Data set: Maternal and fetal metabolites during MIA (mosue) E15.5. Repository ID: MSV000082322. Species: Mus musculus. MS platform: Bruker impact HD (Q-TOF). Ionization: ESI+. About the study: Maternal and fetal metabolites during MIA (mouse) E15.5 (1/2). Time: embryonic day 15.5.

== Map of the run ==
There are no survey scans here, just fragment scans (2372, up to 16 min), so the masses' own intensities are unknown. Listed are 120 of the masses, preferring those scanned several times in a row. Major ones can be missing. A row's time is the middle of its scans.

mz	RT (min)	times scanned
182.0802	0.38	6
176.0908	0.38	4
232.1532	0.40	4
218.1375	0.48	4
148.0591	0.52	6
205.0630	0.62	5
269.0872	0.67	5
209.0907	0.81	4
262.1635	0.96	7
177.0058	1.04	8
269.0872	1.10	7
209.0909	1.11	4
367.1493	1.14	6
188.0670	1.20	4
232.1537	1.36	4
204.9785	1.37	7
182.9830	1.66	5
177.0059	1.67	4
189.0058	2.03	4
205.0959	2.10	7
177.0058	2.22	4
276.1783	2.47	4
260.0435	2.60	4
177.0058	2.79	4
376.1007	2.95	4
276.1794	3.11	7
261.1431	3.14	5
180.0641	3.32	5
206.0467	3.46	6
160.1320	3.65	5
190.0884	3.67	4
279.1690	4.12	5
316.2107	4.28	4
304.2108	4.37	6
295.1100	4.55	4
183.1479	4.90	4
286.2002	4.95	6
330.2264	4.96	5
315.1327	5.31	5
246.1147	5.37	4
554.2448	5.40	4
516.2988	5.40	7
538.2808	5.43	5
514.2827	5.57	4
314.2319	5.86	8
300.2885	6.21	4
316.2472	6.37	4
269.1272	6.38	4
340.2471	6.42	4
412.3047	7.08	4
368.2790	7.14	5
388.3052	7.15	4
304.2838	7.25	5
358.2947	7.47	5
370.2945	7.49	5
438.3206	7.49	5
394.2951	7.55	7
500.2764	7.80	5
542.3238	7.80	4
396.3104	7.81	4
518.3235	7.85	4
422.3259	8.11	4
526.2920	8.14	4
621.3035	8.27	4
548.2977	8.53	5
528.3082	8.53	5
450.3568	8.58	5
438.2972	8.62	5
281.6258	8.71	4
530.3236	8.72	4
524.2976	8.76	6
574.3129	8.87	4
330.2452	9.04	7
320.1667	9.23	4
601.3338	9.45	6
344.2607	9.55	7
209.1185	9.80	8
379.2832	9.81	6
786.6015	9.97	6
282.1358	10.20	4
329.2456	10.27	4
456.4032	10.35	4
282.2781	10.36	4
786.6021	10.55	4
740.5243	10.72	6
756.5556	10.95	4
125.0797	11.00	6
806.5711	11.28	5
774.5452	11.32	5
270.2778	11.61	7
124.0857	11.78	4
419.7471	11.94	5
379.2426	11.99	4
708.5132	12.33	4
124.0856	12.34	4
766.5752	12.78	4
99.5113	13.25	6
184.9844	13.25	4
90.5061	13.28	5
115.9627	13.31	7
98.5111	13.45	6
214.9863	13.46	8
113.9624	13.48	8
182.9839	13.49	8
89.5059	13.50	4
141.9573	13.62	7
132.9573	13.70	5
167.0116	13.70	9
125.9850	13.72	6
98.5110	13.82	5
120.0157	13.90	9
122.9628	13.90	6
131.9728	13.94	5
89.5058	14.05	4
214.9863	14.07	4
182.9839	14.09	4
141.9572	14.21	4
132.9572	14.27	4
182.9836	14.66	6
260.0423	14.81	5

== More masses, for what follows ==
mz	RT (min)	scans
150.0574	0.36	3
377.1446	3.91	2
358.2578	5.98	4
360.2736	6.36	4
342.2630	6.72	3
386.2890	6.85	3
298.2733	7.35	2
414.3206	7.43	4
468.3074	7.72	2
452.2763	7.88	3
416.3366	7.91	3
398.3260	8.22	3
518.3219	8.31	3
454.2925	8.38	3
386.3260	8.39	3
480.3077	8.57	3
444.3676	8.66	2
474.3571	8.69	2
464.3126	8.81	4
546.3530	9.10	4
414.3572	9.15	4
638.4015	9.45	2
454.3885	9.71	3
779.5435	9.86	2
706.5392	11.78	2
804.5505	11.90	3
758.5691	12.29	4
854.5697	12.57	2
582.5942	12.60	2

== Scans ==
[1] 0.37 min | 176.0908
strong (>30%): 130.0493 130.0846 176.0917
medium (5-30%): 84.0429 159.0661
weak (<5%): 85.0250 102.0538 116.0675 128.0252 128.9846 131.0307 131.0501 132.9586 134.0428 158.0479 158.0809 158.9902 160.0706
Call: [M+H]+ of C7H13NO4, probably Poly(gamma-ethyl L-glutamate), CCOC(=O)CCC(N)C(=O)O.
Fragment ions:
84.0429 C4H6NO+ loss of C3H8O3
102.0538 C4H8NO2+ from *CCC(N)C(=O)O
130.0493 C5H8NO3+ loss of C2H6O
130.0846 C6H12NO2+ loss of CH2O2
134.0428 C4H8NO4+ loss of C3H6
158.0809 C7H12NO3+ loss of H2O
176.0917 precursor
Ranked candidates for C7H13NO4 [M+H]+:
Poly(gamma-ethyl L-glutamate), CCOC(=O)CCC(N)C(=O)O, p=74%
not listed, p=26%

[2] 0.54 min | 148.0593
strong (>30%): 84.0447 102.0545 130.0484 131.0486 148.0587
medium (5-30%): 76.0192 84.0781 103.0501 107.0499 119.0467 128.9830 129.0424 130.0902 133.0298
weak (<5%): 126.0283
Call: glutamic acid, NC(CCC(=O)O)C(=O)O; C5H9NO4, [M+H]+. No standard was run.
Fragment ions:
84.0447 C4H6NO+ loss of CH2O2 + H2O
102.0545 C4H8NO2+ loss of CH2O2
130.0484 C5H8NO3+ loss of H2O
148.0587 precursor
Ranked candidates for C5H9NO4 [M+H]+:
glutamic acid, NC(CCC(=O)O)C(=O)O, p=90%
not listed, p=10%

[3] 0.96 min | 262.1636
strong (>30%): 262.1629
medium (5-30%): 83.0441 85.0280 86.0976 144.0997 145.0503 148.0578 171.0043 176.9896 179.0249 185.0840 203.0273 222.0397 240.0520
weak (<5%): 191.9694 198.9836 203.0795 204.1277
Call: acylcarnitine; CAR 5:0;O; C12H23NO5; [M+H]+. Only the carbons, unsaturation and extra oxygens of the chain are known.
Fragment ions:
85.0280 C4H5O2+ loss of C8H19NO3
144.0997 C7H14NO2+ loss of C5H10O3
262.1629 precursor

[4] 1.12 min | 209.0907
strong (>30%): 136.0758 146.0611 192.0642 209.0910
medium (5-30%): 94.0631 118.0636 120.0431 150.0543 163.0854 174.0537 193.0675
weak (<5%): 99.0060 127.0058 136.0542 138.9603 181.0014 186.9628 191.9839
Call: Putatively Kynurenine (C10H12N2O3, [M+H]+): Nc1ccccc1C(=O)CC(N)C(=O)O Regioisomers cannot be ruled out by MS2.
Fragment ions:
94.0631 C6H8N+ from *c1ccccc1N
118.0636 C8H8N+ loss of C2H5NO3
120.0431 C7H6NO+ from *C(=O)c1ccccc1N
136.0758 C8H10NO+ from *CC(=O)c1ccccc1N
150.0543 C8H8NO2+ loss of C2H5NO
163.0854 C9H11N2O+ loss of CH2O2
174.0537 C10H8NO2+ loss of H2O + NH3
192.0642 C10H10NO3+ loss of NH3
209.0910 precursor

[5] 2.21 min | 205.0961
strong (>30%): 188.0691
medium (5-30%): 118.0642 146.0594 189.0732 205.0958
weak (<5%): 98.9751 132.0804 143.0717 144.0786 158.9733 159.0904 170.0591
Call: [M+H]+, C11H12N2O2, NC(Cc1c[nH]c2ccccc12)C(=O)O, Tryptophan [level 2] The isomer O=C(O)CNCc1c[nH]c2ccccc12 fits about as well.
Fragment ions:
118.0642 C8H8N+ loss of C3H5NO2
132.0804 C9H10N+ loss of C2H3NO2
144.0786 C10H10N+ loss of CH3NO2
146.0594 C9H8NO+ loss of C2H5NO
159.0904 C10H11N2+ loss of CH2O2
170.0591 C11H8NO+ loss of H2O + NH3
188.0691 C11H10NO2+ loss of NH3
205.0958 precursor

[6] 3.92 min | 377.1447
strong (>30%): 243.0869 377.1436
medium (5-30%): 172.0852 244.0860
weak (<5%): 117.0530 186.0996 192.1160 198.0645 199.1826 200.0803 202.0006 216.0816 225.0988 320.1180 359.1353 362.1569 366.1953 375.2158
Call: Riboflavin, Cc1cc2nc3c(=O)[nH]c(=O)nc-3n(CC(O)C(O)C(O)CO)c2cc1C or a close isomer (C17H20N4O6, [M+H]+). Likely class: Pteridines and derivatives.
Fragment ions:
117.0530 C5H9O3+
172.0852 C10H10N3+
198.0645 C11H8N3O+ loss of C6H13NO5
200.0803 C11H10N3O+ loss of C6H11NO5
225.0988 C14H13N2O+ loss of C3H8N2O5
243.0869 C12H11N4O2+ loss of C5H10O4
244.0860 C16H10N3+
377.1436 precursor
Ranked candidates for C17H20N4O6 [M+H]+:
Riboflavin, Cc1cc2nc3c(=O)[nH]c(=O)nc-3n(CC(O)C(O)C(O)CO)c2cc1C, p=45%
not listed, p=55%

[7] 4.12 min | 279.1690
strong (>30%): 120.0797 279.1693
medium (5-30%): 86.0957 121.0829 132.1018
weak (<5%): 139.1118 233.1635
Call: Neutral formula C15H22N2O3 ([M+H]+); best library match H-Phe-Leu-OH, SMILES CC(C)CC(NC(=O)C(N)Cc1ccccc1)C(=O)O. The spectrum does not separate it from Phenylalanylisoleucine (CCC(C)C(NC(=O)C(N)Cc1ccccc1)C(=O)O). Class: Organic acids and derivatives > Carboxylic acids and derivatives.
Fragment ions:
86.0957 C5H12N+ loss of C10H11NO3
120.0797 C8H10N+ loss of C7H13NO3
132.1018 C6H14NO2+ loss of C9H9NO
233.1635 C14H21N2O+ loss of CH2O2
279.1693 precursor

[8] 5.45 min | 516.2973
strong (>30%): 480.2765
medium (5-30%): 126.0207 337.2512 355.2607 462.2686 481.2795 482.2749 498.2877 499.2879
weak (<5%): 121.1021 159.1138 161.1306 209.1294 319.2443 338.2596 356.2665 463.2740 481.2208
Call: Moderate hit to taurohyocholic acid, OC1C(O)C2CC(O)CCC2(C)C2CCC3(C)C(C(C)CCC(=O)NCCS(=O)(=O)O)CCC3C12; C26H45NO7S as [M+H]+. The formula is firmer than the structure. (Lipids and lipid-like molecules > Steroids and steroid derivatives).
Fragment ions:
126.0207 C2H8NO3S+
355.2607 C24H35O2+
480.2765 C26H42NO5S+ loss of 2 H2O
498.2877 C26H44NO6S+ loss of H2O

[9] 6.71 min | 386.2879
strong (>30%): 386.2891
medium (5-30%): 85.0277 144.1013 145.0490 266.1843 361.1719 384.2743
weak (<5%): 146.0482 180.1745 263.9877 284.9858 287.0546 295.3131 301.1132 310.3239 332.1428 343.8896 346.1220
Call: Lipid: CAR 14:1;O (C21H39NO5, [M+H]+).
Fragment ions:
85.0277 C4H5O2+
144.1013 C7H14NO2+
145.0490 C6H9O4+
180.1745 C12H22N+
386.2891 precursor

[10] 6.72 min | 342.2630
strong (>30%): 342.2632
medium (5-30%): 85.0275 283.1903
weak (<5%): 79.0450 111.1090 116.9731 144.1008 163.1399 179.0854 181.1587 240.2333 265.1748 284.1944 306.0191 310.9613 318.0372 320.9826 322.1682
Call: [M+H]+ of CAR 12:1, C19H35NO4 (rule-based lipid annotation). The chain is known only by its carbons and double bonds.
Fragment ions:
85.0275 C4H5O2+
144.1008 C7H14NO2+ loss of C12H22O2
181.1587 C12H21O+ loss of C7H15NO3
283.1903 C16H27O4+ loss of C3H9N
342.2632 precursor

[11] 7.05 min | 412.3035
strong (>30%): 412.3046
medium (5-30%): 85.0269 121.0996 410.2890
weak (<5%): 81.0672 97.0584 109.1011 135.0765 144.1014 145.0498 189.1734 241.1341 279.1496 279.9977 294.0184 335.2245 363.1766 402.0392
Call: Lipid: CAR 16:2;O (C23H41NO5, [M+H]+). Only the carbons, unsaturation and extra oxygens of the chain are known.
Fragment ions:
85.0269 C4H5O2+
109.1011 C8H13+
121.0996 C9H13+
144.1014 C7H14NO2+
412.3046 precursor

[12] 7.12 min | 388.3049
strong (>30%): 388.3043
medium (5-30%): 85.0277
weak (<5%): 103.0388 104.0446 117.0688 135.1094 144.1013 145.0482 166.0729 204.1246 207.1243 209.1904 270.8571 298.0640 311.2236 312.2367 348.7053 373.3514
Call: Lipid: CAR 14:0;O (C21H41NO5, [M+H]+). Only the carbons, unsaturation and extra oxygens of the chain are known.
Fragment ions:
85.0277 C4H5O2+
103.0388 C4H7O3+
144.1013 C7H14NO2+
145.0482 C6H9O4+
388.3043 precursor

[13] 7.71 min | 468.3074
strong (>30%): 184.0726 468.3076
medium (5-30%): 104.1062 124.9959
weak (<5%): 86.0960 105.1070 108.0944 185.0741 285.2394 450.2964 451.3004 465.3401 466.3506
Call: [M+H]+ of LPC 14:0, C22H46NO7P (rule-based lipid annotation).
Fragment ions:
104.1062 C5H14NO+
184.0726 C5H15NO4P+
285.2394 C17H33O3+ loss of C5H14NO4P
450.2964 C22H45NO6P+ loss of H2O
468.3076 precursor

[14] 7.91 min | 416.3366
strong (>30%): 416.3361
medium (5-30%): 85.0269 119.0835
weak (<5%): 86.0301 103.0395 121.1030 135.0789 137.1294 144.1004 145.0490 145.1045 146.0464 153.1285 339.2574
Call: CAR 16:0;O, C23H45NO5, [M+H]+; acylcarnitine by its class-specific fragments. Only the carbons, unsaturation and extra oxygens of the chain are known.
Fragment ions:
85.0269 C4H5O2+
119.0835 C9H11+
144.1004 C7H14NO2+
145.0490 C6H9O4+
416.3361 precursor

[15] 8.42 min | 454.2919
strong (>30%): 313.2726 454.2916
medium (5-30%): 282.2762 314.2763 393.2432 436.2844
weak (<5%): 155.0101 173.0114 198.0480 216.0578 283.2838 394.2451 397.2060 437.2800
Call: Lipid: LPE 16:0 (C21H44NO7P, [M+H]+). The spectrum gives chain length, not branching or attachment site.
Fragment ions:
282.2762 C18H36NO+ loss of C3H9O6P
313.2726 C19H37O3+ loss of C2H8NO4P
454.2916 precursor

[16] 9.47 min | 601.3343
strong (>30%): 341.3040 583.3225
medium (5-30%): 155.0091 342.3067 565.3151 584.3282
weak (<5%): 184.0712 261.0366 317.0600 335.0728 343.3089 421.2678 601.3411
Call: [M+H]+ of LPI 18:0, C27H53O12P.
Fragment ions:
155.0091 C3H8O5P+
341.3040 C21H41O3+
583.3225 C27H52O11P+ loss of H2O

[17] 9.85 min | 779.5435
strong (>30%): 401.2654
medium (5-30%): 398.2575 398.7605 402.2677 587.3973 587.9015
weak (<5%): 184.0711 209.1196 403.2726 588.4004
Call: Tentatively the lipid MG 20:4 (C23H38O4, [2M+Na]+). Another ion of the same compound would help confirm this.

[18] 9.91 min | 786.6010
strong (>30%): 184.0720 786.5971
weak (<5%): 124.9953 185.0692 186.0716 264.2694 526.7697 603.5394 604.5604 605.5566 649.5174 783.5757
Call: Level 3: PC 36:2 | C44H84NO8P | [M+H]+.
Fragment ions:
184.0720 C5H15NO4P+
786.5971 precursor

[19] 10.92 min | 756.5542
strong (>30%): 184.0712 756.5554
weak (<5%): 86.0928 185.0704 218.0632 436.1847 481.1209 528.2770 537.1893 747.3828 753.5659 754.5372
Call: phosphatidylcholine; PC 34:3; C42H78NO8P; [M+H]+.
Fragment ions:
184.0712 C5H15NO4P+
756.5554 precursor

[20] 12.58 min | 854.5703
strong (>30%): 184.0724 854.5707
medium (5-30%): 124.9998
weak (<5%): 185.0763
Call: [M+H]+ of PC 42:10, C50H80NO8P.
Fragment ions:
124.9998 C2H6O4P+
184.0724 C5H15NO4P+
854.5707 precursor

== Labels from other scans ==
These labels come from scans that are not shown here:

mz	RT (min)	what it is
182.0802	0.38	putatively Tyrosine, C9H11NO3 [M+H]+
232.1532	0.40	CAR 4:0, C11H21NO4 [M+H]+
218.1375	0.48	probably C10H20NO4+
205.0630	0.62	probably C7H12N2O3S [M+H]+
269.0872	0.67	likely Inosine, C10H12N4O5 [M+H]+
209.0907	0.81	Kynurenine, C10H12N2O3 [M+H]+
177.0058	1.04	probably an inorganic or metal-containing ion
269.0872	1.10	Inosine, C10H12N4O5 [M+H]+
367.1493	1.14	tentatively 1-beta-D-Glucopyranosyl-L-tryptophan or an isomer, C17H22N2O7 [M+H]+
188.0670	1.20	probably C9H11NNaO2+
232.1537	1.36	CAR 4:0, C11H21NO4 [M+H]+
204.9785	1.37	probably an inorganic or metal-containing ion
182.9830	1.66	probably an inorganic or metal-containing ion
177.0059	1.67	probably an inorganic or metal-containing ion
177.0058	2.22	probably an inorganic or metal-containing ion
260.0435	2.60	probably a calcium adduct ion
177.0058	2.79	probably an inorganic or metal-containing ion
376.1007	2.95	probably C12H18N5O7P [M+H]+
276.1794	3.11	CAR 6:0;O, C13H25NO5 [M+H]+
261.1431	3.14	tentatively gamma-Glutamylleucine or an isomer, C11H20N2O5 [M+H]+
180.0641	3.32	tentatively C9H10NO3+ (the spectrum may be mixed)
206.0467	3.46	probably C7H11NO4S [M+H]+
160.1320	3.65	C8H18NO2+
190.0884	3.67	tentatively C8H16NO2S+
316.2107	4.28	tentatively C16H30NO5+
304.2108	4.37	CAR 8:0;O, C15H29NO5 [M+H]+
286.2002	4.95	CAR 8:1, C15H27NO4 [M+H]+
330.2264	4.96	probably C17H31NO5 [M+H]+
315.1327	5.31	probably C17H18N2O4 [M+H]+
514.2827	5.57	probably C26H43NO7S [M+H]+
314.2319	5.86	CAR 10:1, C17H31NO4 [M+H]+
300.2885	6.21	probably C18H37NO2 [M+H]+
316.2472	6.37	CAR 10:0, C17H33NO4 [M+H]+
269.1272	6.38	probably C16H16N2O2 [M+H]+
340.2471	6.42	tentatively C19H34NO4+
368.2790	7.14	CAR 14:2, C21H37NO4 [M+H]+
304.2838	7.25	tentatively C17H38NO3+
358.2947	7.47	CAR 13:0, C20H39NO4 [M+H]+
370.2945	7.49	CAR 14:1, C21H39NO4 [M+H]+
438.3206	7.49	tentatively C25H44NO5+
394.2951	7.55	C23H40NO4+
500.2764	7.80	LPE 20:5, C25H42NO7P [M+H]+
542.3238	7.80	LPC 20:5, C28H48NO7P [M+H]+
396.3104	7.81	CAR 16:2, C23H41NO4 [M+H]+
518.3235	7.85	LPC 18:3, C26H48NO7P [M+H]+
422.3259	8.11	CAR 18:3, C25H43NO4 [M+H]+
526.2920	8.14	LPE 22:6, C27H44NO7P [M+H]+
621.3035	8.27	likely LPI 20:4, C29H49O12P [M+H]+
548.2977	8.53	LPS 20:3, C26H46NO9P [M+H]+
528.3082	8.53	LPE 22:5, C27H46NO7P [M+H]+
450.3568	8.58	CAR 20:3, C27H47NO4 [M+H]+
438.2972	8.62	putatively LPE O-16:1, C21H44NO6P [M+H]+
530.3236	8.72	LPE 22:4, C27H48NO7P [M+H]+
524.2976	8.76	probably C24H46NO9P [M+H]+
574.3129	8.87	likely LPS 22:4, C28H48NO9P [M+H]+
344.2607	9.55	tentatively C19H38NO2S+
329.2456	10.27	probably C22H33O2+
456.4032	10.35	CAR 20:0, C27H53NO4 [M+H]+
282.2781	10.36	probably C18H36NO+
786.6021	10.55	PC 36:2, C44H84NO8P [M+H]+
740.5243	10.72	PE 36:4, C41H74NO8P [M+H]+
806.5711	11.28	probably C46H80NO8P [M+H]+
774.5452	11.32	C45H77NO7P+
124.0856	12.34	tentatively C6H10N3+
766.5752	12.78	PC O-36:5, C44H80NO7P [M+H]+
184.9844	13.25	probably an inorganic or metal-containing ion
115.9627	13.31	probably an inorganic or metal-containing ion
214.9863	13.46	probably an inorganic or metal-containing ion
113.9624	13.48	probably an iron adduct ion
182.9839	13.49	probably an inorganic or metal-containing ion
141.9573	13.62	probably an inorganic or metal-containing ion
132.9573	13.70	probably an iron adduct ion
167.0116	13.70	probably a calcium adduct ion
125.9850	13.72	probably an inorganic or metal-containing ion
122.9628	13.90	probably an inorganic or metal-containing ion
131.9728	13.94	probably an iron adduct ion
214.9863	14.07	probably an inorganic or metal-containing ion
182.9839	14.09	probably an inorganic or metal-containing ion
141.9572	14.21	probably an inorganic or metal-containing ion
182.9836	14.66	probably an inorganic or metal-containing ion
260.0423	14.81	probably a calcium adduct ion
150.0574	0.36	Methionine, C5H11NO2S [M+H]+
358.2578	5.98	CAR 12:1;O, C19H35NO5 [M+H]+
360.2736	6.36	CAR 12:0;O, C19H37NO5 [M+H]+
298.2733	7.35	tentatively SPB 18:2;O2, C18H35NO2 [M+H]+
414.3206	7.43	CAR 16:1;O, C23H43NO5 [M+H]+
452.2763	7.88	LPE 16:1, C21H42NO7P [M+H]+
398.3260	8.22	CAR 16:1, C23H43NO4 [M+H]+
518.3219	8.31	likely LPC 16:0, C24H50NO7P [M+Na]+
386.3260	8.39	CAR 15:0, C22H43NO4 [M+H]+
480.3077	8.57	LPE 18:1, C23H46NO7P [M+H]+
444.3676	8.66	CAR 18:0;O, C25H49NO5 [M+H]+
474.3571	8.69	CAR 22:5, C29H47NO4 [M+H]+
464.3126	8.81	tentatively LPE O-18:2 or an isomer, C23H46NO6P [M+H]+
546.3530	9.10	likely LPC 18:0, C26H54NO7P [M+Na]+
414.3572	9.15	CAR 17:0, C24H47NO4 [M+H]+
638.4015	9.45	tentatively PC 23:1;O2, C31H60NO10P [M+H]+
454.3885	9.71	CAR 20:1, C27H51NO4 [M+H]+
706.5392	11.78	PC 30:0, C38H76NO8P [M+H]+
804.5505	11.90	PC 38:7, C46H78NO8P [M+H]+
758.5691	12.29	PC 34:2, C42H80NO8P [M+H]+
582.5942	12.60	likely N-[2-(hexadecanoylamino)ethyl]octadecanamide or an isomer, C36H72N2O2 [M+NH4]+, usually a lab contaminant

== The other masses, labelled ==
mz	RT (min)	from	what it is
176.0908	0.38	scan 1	likely Poly(gamma-ethyl L-glutamate), C7H13NO4 [M+H]+
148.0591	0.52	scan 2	glutamic acid, C5H9NO4 [M+H]+
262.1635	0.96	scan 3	CAR 5:0;O, C12H23NO5 [M+H]+
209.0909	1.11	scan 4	putatively Kynurenine, C10H12N2O3 [M+H]+
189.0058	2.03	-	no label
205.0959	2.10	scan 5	putatively Tryptophan or an isomer, C11H12N2O2 [M+H]+
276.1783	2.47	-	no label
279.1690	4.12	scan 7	putatively H-Phe-Leu-OH or an isomer, C15H22N2O3 [M+H]+
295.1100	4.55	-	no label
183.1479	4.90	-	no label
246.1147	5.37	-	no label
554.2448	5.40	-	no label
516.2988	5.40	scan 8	tentatively taurohyocholic acid or an isomer, C26H45NO7S [M+H]+
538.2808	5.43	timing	probably [M+Na]+ of the molecule that gives 516.2988 (tentatively taurohyocholic acid or an isomer)
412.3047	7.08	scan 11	CAR 16:2;O, C23H41NO5 [M+H]+
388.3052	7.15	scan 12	CAR 14:0;O, C21H41NO5 [M+H]+
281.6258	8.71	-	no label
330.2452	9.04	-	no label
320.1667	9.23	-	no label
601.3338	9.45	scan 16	LPI 18:0, C27H53O12P [M+H]+
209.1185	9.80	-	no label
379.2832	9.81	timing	probably [M+H]+ of the molecule that gives 779.5435 (tentatively MG 20:4)
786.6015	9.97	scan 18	PC 36:2, C44H84NO8P [M+H]+
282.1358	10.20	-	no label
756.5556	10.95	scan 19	PC 34:3, C42H78NO8P [M+H]+
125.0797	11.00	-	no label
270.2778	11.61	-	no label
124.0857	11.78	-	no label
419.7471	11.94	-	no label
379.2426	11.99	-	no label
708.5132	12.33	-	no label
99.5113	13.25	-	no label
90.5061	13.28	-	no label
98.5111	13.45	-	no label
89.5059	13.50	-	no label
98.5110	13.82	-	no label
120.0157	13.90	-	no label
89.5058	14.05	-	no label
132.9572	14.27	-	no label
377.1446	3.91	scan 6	Riboflavin or an isomer, C17H20N4O6 [M+H]+
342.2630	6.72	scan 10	CAR 12:1, C19H35NO4 [M+H]+
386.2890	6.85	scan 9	CAR 14:1;O, C21H39NO5 [M+H]+
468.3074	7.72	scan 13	LPC 14:0, C22H46NO7P [M+H]+
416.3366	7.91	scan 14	CAR 16:0;O, C23H45NO5 [M+H]+
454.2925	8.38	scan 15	LPE 16:0, C21H44NO7P [M+H]+
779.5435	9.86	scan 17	tentatively MG 20:4, C23H38O4 [2M+Na]+
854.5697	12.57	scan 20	PC 42:10, C50H80NO8P [M+H]+

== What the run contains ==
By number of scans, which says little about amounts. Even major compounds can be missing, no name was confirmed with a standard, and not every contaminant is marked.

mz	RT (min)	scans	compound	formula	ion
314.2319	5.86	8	CAR 10:1	C17H31NO4	[M+H]+
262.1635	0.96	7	CAR 5:0;O	C12H23NO5	[M+H]+
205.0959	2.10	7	putatively Tryptophan or an isomer	C11H12N2O2	[M+H]+
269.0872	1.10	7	Inosine	C10H12N4O5	[M+H]+
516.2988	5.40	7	tentatively taurohyocholic acid or an isomer	C26H45NO7S	[M+H]+
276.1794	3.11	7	CAR 6:0;O	C13H25NO5	[M+H]+
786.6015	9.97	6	PC 36:2	C44H84NO8P	[M+H]+
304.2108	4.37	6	CAR 8:0;O	C15H29NO5	[M+H]+
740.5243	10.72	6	PE 36:4	C41H74NO8P	[M+H]+
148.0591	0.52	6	glutamic acid	C5H9NO4	[M+H]+
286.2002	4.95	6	CAR 8:1	C15H27NO4	[M+H]+
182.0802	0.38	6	putatively Tyrosine	C9H11NO3	[M+H]+
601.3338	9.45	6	LPI 18:0	C27H53O12P	[M+H]+
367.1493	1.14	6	tentatively 1-beta-D-Glucopyranosyl-L-tryptophan or an isomer	C17H22N2O7	[M+H]+
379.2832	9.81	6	tentatively MG 20:4	C23H38O4	probably [M+H]+
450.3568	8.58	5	CAR 20:3	C27H47NO4	[M+H]+
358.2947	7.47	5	CAR 13:0	C20H39NO4	[M+H]+
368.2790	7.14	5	CAR 14:2	C21H37NO4	[M+H]+
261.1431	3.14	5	tentatively gamma-Glutamylleucine or an isomer	C11H20N2O5	[M+H]+
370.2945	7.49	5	CAR 14:1	C21H39NO4	[M+H]+
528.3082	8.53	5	LPE 22:5	C27H46NO7P	[M+H]+
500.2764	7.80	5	LPE 20:5	C25H42NO7P	[M+H]+
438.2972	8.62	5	putatively LPE O-16:1	C21H44NO6P	[M+H]+
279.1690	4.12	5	putatively H-Phe-Leu-OH or an isomer	C15H22N2O3	[M+H]+
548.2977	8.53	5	LPS 20:3	C26H46NO9P	[M+H]+
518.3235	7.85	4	LPC 18:3	C26H48NO7P	[M+H]+
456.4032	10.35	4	CAR 20:0	C27H53NO4	[M+H]+
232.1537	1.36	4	CAR 4:0	C11H21NO4	[M+H]+
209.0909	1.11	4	putatively Kynurenine	C10H12N2O3	[M+H]+
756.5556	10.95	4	PC 34:3	C42H78NO8P	[M+H]+
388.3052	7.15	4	CAR 14:0;O	C21H41NO5	[M+H]+
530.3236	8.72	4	LPE 22:4	C27H48NO7P	[M+H]+
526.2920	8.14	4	LPE 22:6	C27H44NO7P	[M+H]+
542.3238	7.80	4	LPC 20:5	C28H48NO7P	[M+H]+
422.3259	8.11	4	CAR 18:3	C25H43NO4	[M+H]+
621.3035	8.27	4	likely LPI 20:4	C29H49O12P	[M+H]+
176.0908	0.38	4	likely Poly(gamma-ethyl L-glutamate)	C7H13NO4	[M+H]+
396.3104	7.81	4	CAR 16:2	C23H41NO4	[M+H]+
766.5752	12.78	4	PC O-36:5	C44H80NO7P	[M+H]+
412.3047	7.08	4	CAR 16:2;O	C23H41NO5	[M+H]+
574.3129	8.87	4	likely LPS 22:4	C28H48NO9P	[M+H]+
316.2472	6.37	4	CAR 10:0	C17H33NO4	[M+H]+
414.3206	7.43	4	CAR 16:1;O	C23H43NO5	[M+H]+
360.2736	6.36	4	CAR 12:0;O	C19H37NO5	[M+H]+
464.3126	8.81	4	tentatively LPE O-18:2 or an isomer	C23H46NO6P	[M+H]+
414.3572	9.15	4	CAR 17:0	C24H47NO4	[M+H]+
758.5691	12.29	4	PC 34:2	C42H80NO8P	[M+H]+
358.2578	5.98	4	CAR 12:1;O	C19H35NO5	[M+H]+
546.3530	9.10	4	likely LPC 18:0	C26H54NO7P	[M+Na]+
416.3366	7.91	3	CAR 16:0;O	C23H45NO5	[M+H]+
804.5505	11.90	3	PC 38:7	C46H78NO8P	[M+H]+
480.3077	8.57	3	LPE 18:1	C23H46NO7P	[M+H]+
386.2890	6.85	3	CAR 14:1;O	C21H39NO5	[M+H]+
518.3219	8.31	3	likely LPC 16:0	C24H50NO7P	[M+Na]+
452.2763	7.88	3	LPE 16:1	C21H42NO7P	[M+H]+
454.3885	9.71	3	CAR 20:1	C27H51NO4	[M+H]+
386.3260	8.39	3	CAR 15:0	C22H43NO4	[M+H]+
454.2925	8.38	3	LPE 16:0	C21H44NO7P	[M+H]+
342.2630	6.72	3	CAR 12:1	C19H35NO4	[M+H]+
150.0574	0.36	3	Methionine	C5H11NO2S	[M+H]+
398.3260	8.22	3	CAR 16:1	C23H43NO4	[M+H]+
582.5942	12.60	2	likely N-[2-(hexadecanoylamino)ethyl]octadecanamide or an isomer, usually a lab contaminant	C36H72N2O2	[M+NH4]+
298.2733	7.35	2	tentatively SPB 18:2;O2	C18H35NO2	[M+H]+
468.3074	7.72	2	LPC 14:0	C22H46NO7P	[M+H]+
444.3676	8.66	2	CAR 18:0;O	C25H49NO5	[M+H]+
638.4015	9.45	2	tentatively PC 23:1;O2	C31H60NO10P	[M+H]+
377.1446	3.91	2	Riboflavin or an isomer	C17H20N4O6	[M+H]+
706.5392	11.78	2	PC 30:0	C38H76NO8P	[M+H]+
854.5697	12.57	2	PC 42:10	C50H80NO8P	[M+H]+
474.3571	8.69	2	CAR 22:5	C29H47NO4	[M+H]+